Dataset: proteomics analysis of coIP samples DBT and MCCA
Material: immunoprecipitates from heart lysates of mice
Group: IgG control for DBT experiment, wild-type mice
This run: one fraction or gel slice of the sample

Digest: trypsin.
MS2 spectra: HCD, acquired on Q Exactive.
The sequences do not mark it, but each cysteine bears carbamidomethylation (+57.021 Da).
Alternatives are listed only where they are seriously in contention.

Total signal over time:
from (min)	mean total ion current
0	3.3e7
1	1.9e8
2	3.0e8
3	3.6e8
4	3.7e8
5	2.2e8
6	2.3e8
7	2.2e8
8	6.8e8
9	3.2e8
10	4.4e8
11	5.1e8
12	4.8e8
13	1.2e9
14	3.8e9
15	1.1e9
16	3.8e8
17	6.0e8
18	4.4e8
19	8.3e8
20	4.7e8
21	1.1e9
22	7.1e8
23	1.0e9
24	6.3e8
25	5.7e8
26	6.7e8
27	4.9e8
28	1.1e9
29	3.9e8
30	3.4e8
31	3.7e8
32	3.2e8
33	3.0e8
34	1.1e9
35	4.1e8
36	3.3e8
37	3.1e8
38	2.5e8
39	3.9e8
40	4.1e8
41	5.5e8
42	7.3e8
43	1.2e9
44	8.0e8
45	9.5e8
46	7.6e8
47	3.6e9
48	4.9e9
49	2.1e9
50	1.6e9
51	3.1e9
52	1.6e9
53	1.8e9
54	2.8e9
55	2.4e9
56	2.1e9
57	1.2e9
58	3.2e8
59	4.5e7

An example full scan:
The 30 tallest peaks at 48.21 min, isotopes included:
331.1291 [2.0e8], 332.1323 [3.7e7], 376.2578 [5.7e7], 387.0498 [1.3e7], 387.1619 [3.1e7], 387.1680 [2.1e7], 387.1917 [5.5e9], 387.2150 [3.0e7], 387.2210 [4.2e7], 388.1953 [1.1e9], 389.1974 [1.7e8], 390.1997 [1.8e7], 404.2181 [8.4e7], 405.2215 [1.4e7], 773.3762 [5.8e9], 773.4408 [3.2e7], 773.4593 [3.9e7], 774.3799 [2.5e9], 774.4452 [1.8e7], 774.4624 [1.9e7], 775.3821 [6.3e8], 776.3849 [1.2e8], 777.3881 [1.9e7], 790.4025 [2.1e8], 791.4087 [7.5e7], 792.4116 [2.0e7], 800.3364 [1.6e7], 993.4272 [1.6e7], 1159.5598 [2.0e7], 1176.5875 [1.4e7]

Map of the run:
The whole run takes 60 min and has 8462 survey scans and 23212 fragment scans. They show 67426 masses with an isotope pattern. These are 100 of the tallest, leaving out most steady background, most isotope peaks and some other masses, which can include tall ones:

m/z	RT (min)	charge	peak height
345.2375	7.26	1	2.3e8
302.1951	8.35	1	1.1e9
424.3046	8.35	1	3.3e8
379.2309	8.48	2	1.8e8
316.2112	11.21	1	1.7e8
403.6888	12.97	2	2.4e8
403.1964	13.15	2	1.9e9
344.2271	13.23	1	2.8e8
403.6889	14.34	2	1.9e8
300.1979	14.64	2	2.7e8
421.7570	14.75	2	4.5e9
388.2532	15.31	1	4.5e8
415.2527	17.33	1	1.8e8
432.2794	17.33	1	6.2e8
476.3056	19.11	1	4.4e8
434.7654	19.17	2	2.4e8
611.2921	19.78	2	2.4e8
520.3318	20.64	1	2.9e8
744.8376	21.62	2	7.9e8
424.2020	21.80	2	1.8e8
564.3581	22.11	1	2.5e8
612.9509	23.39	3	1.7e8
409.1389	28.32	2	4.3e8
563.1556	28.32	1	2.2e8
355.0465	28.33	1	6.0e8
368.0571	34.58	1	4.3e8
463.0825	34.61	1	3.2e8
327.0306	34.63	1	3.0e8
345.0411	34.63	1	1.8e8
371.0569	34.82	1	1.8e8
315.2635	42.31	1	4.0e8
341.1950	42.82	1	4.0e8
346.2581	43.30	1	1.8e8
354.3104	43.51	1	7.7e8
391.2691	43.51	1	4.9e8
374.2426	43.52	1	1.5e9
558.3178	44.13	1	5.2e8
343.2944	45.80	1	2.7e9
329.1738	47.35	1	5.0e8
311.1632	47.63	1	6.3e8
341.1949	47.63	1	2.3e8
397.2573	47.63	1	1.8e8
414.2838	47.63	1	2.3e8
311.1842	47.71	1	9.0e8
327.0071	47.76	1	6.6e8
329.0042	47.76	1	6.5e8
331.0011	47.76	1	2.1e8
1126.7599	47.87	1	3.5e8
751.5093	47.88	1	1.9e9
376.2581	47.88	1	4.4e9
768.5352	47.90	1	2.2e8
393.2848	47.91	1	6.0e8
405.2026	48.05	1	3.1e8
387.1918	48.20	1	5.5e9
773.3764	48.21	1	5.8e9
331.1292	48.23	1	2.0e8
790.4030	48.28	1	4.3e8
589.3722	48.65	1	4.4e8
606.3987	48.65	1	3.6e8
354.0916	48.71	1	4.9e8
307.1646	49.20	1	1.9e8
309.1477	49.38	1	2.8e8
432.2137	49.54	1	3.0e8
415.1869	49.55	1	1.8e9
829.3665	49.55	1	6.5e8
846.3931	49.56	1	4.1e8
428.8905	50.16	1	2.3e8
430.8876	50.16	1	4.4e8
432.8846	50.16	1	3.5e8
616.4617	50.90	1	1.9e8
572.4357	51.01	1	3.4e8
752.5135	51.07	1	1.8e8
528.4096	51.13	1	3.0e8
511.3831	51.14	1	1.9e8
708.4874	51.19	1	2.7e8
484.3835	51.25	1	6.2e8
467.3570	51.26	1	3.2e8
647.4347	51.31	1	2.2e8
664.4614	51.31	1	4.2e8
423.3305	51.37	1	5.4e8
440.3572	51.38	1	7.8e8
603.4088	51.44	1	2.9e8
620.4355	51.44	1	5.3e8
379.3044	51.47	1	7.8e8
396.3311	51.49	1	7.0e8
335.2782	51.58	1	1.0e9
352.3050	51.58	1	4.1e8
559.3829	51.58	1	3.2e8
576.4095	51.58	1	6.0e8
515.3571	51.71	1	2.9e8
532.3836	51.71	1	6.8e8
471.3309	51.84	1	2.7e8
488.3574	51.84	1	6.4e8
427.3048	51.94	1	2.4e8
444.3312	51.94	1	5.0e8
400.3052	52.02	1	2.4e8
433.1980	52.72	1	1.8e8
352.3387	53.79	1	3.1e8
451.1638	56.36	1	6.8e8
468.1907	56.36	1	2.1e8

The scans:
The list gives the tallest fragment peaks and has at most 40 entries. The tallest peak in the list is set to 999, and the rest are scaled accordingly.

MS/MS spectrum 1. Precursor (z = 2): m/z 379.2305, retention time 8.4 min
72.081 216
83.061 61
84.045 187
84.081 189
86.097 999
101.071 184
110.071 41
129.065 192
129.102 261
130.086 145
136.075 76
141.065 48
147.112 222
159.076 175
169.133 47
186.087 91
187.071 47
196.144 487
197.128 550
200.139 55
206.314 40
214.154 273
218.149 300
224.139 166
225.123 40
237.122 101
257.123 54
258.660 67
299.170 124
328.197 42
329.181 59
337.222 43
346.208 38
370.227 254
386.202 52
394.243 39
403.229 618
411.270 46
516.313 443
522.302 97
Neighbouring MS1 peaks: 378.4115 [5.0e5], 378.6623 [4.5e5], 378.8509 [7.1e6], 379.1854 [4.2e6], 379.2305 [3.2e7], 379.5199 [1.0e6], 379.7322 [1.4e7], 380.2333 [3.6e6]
Call: QILGQAK (confident)
From: Cytochrome c oxidase subunit NDUFA4 (Ndufa4, Q62425)
Labelled peaks: y1 = 147.112 | y2 = 218.149 | y3 = 346.208 | y4 = 403.229 | y5 = 516.313 | y5++ = 258.660 | y1-H2O = 129.102 | y1-NH3 = 130.086 | y2-H2O = 200.139 | y3-H2O = 328.197 | y3-NH3 = 329.181 | y4-NH3 = 386.202 | b2-H2O = 224.139 | b2-NH3 = 225.123 | b3-H2O = 337.222 | b4-H2O = 394.243 | b5-H2O = 522.302 | a1 = 101.071 | a2 = 214.154 | parent-H2O++ = 370.227 | internal-GQ = 186.087 | internal-GQA = 257.123 | internal-LGQ = 299.170 | Q-NH3 immonium = 84.045 | K-NH3 immonium = 84.081 | L/I immonium = 86.097

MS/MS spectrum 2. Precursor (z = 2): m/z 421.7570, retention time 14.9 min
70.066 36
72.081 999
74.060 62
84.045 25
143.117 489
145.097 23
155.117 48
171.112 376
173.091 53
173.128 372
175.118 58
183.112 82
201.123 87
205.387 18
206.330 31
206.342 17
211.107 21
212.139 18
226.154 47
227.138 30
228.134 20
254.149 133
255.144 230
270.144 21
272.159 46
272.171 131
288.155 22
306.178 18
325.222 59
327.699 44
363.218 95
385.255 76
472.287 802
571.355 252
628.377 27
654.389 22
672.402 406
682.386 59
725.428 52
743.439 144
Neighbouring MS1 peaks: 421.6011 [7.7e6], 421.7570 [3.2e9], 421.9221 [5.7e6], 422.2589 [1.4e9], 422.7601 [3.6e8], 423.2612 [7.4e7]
Call: VATVSLPR (confident)
From: Trypsin (P00761, Sus scrofa), a common contaminant
Labelled peaks: y1 = 175.118 | y2 = 272.171 | y3 = 385.255 | y4 = 472.287 | y6 = 672.402 | y7 = 743.439 | b2 = 171.112 | b3 = 272.159 | y2-NH3 = 255.144 | y4-NH3++ = 228.134 | y6-H2O = 654.389 | y6-H2O++ = 327.699 | y7-H2O = 725.428 | y7-H2O++ = 363.218 | b3-H2O = 254.149 | a2 = 143.117 | internal-AT-CO = 145.097 | internal-AT = 173.091 | internal-TV-CO = 173.128 | internal-TV-H2O = 183.112 | internal-TV = 201.123 | internal-TVS-H2O = 270.144 | internal-TVS = 288.155 | P immonium = 70.066 | V immonium = 72.081 | T immonium = 74.060

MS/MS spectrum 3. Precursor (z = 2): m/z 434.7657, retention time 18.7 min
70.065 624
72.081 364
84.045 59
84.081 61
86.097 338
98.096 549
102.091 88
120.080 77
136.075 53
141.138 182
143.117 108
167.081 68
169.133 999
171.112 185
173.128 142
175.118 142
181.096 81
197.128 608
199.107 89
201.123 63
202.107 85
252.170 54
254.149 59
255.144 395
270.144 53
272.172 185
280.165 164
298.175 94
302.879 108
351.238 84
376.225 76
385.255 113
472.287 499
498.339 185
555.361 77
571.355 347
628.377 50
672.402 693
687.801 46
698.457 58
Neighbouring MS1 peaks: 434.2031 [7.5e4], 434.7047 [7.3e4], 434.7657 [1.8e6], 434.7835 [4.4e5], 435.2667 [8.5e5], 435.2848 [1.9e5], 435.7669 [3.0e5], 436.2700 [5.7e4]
Call: LSPVISPR (probable)
From: Phosphodiesterase (Pde4d, F6QFD1)
Labelled peaks: y1 = 175.118 | y2 = 272.172 | y4 = 472.287 | y5 = 571.355 | b2 = 201.123 | b3 = 298.175 | y2-NH3 = 255.144 | b3-H2O = 280.165 | a2 = 173.128 | internal-PV-CO = 169.133 | internal-PV = 197.128 | P immonium = 70.065 | V immonium = 72.081 | L/I immonium = 86.097

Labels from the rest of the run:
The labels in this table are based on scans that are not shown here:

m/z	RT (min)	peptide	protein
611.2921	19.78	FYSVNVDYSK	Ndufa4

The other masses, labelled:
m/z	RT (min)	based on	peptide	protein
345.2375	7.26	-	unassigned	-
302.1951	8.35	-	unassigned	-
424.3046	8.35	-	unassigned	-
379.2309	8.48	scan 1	QILGQAK	Ndufa4
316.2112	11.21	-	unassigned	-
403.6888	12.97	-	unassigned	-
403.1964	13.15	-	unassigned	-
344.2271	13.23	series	likely a PEG-type polymer or detergent, in a series with steps of C2H4O	-
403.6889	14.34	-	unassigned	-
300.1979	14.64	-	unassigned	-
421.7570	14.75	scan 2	VATVSLPR	Trypsin (P00761) of Sus scrofa, a contaminant
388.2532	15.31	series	likely a PEG-type polymer or detergent, in a series with steps of C2H4O	-
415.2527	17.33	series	likely a PEG-type polymer or detergent, in a series with steps of C2H4O	-
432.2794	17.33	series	likely a PEG-type polymer or detergent, in a series with steps of C2H4O	-
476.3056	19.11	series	likely a PEG-type polymer or detergent, in a series with steps of C2H4O	-
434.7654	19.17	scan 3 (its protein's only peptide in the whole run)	LSPVISPR	Pde4d (rests on one peptide)
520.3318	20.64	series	likely a PEG-type polymer or detergent, in a series with steps of C2H4O	-
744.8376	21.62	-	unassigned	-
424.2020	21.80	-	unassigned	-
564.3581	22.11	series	likely a PEG-type polymer or detergent, in a series with steps of C2H4O	-
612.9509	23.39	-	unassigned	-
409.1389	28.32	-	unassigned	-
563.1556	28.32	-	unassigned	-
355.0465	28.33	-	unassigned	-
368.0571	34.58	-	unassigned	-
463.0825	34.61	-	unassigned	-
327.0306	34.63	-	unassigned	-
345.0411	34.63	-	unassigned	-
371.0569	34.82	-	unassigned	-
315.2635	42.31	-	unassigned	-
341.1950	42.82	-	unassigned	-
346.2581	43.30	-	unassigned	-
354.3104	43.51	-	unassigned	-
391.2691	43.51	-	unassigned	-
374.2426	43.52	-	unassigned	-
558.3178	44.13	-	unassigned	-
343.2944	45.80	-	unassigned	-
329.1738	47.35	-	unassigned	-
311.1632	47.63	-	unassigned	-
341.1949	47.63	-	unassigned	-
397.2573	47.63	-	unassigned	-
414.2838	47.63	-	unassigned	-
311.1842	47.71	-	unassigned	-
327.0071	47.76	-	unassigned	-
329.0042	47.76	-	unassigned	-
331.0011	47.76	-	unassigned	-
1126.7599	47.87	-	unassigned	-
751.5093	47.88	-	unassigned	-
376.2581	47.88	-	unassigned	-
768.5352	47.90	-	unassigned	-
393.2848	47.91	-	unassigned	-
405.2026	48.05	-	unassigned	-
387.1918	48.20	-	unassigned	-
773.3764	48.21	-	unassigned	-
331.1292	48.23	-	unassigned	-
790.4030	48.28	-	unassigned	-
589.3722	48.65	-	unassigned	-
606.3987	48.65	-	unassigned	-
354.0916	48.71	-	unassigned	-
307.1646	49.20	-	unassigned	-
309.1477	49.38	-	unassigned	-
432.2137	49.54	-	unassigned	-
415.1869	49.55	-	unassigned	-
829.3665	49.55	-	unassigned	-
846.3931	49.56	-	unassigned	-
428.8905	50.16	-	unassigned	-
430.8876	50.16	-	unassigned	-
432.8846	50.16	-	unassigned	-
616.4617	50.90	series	likely a PEG-type polymer or detergent, in a series with steps of C2H4O	-
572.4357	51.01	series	likely a PEG-type polymer or detergent, in a series with steps of C2H4O	-
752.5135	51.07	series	likely a PEG-type polymer or detergent, in a series with steps of C2H4O	-
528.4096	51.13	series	likely a PEG-type polymer or detergent, in a series with steps of C2H4O	-
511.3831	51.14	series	likely a PEG-type polymer or detergent, in a series with steps of C2H4O	-
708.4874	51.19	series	likely a PEG-type polymer or detergent, in a series with steps of C2H4O	-
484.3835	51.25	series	likely a PEG-type polymer or detergent, in a series with steps of C2H4O	-
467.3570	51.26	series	likely a PEG-type polymer or detergent, in a series with steps of C2H4O	-
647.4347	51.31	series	likely a PEG-type polymer or detergent, in a series with steps of C2H4O	-
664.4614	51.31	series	likely a PEG-type polymer or detergent, in a series with steps of C2H4O	-
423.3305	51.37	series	likely a PEG-type polymer or detergent, in a series with steps of C2H4O	-
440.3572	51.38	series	likely a PEG-type polymer or detergent, in a series with steps of C2H4O	-
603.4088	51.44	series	likely a PEG-type polymer or detergent, in a series with steps of C2H4O	-
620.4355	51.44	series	likely a PEG-type polymer or detergent, in a series with steps of C2H4O	-
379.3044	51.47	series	likely a PEG-type polymer or detergent, in a series with steps of C2H4O	-
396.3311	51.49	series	likely a PEG-type polymer or detergent, in a series with steps of C2H4O	-
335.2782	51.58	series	likely a PEG-type polymer or detergent, in a series with steps of C2H4O	-
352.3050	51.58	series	likely a PEG-type polymer or detergent, in a series with steps of C2H4O	-
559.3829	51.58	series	likely a PEG-type polymer or detergent, in a series with steps of C2H4O	-
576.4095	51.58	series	likely a PEG-type polymer or detergent, in a series with steps of C2H4O	-
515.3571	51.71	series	likely a PEG-type polymer or detergent, in a series with steps of C2H4O	-
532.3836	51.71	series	likely a PEG-type polymer or detergent, in a series with steps of C2H4O	-
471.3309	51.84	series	likely a PEG-type polymer or detergent, in a series with steps of C2H4O	-
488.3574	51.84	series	likely a PEG-type polymer or detergent, in a series with steps of C2H4O	-
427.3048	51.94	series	likely a PEG-type polymer or detergent, in a series with steps of C2H4O	-
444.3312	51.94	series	likely a PEG-type polymer or detergent, in a series with steps of C2H4O	-
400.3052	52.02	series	likely a PEG-type polymer or detergent, in a series with steps of C2H4O	-
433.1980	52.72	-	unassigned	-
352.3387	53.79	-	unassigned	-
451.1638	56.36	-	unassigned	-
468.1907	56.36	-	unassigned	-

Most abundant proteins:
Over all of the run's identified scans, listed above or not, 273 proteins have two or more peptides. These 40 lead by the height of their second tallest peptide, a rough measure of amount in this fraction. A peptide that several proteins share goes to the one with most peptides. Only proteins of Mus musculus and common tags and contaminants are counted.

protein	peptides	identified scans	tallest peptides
Cytochrome c oxidase subunit NDUFA4 (Ndufa4, Q62425)	7	50	2.4e8 1.8e8 1.2e8
Keratin, type I cytoskeletal 10 (KRT10, P13645, Homo sapiens), a common contaminant	40	104	1.6e8 1.2e8 1.2e8
Keratin, type II cytoskeletal 1 (KRT1, P04264, Homo sapiens), a common contaminant	45	124	1.5e8 1.1e8 9.6e7
Alpha-crystallin B chain (Cryab, P23927)	17	56	8.5e7 5.6e7 3.5e7
Trypsin (P00761, Sus scrofa), a common contaminant	5	71	4.5e9 5.1e7 5.0e6
Keratin, type II cytoskeletal 2 epidermal (KRT2, P35908, Homo sapiens), a common contaminant	32	52	6.0e7 4.7e7 4.6e7
ATP synthase peripheral stalk subunit OSCP, mitochondrial (Atp5po, Q9DB20)	15	57	4.1e7 4.0e7 3.9e7
Cytochrome b-c1 complex subunit 8 (Uqcrq, Q9CQ69)	7	22	4.2e7 3.9e7 7.9e6
Keratin, type I cytoskeletal 9 (KRT9, P35527, Homo sapiens), a common contaminant	25	56	4.5e7 3.3e7 2.6e7
Immunoglobulin G-binding protein G (spg, P06654, Streptococcus sp.), a common contaminant	9	21	9.2e7 3.3e7 5.5e6
Albumin (ALB, P02769, Bos taurus), a common contaminant	38	86	4.6e7 3.2e7 2.4e7
Hemoglobin subunit alpha (Hba, P01942)	10	28	3.5e7 3.2e7 2.8e7
Myoglobin (Mb, P04247)	14	49	6.4e7 2.4e7 1.8e7
Hemoglobin subunit beta-1 (Hbb-b1, P02088)	13	34	2.7e7 2.4e7 1.4e7
Histone H3.3 (H3-3a, P84244) (or a close relative)	4	7	3.2e7 2.1e7 2.0e7
ATP synthase peripheral stalk subunit d, mitochondrial (Atp5pd, Q9DCX2)	12	21	2.4e7 1.9e7 1.9e7
Histone H2A type 2-A (Hist2h2aa1, Q6GSS7) (or a close relative)	4	8	2.5e7 1.8e7 1.8e6
Small ribosomal subunit protein bS16m (Mrps16, Q9CPX7)	6	8	1.5e7 1.5e7 2.8e6
Immunoglobulin kappa constant (Igkc, P01837)	7	17	5.8e7 1.4e7 1.1e7
Histone H2B type 1-C/E/G (H2bc4, Q6ZWY9) (or a close relative)	5	9	2.5e7 1.3e7 6.2e6
ADP/ATP translocase 1 (Slc25a4, P48962)	18	25	2.1e7 1.2e7 1.2e7
Histone H4 (H4c1, P62806)	5	12	2.2e7 1.2e7 9.5e6
Ras-related protein Rab-1A (Rab1a, P62821)	9	13	1.6e7 1.1e7 1.7e6
Peroxiredoxin-1 (Prdx1, P35700)	8	11	2.5e7 1.1e7 9.9e6
Mitochondrial pyruvate carrier 2 (Mpc2, Q9D023)	10	25	1.1e7 9.6e6 8.8e6
ATP synthase peripheral stalk subunit b, mitochondrial (Atp5pb, Q9CQQ7)	12	21	5.9e7 9.5e6 6.9e6
Cysteine and glycine-rich protein 3 (Csrp3, P50462)	13	23	1.4e7 9.4e6 8.2e6
Small ribosomal subunit protein bS6m (Mrps6, P58064)	7	8	1.1e7 9.4e6 6.0e6
ATP synthase F(0) complex subunit e, mitochondrial (Atp5me, Q06185)	7	13	1.4e7 9.3e6 8.8e6
ATP synthase F(0) complex subunit f, mitochondrial (Atp5mf, P56135)	4	6	1.5e7 8.9e6 2.4e6
Small ribosomal subunit protein mS25 (Mrps25, Q9D125)	10	12	8.8e6 7.2e6 4.5e6
Keratin, type II cytoskeletal 5 (KRT5, P13647, Homo sapiens), a common contaminant	23	27	8.8e6 6.8e6 6.2e6
Adenylate kinase isoenzyme 1 (Ak1, Q9R0Y5)	10	21	1.5e7 6.8e6 5.8e6
Fatty acid-binding protein, heart (Fabp3, P11404)	7	10	1.0e7 6.8e6 3.1e6
ATP synthase F(1) complex subunit delta, mitochondrial (Atp5f1d, Q9D3D9)	2	3	1.1e7 6.7e6
Igh protein (Igh, Q6PJA7)	7	7	8.0e6 6.5e6 4.8e6
Thioredoxin-dependent peroxide reductase, mitochondrial (Prdx3, P20108)	9	18	2.2e7 6.4e6 5.8e6
Keratin, type I cytoskeletal 14 (KRT14, P02533, Homo sapiens), a common contaminant	12	15	8.6e6 6.1e6 5.0e6
Large ribosomal subunit protein uL24 (Rpl26, P61255)	9	11	7.3e6 5.8e6 5.5e6
Heat shock protein beta-6 (Hspb6, Q5EBG6)	8	11	7.2e6 5.7e6 3.4e6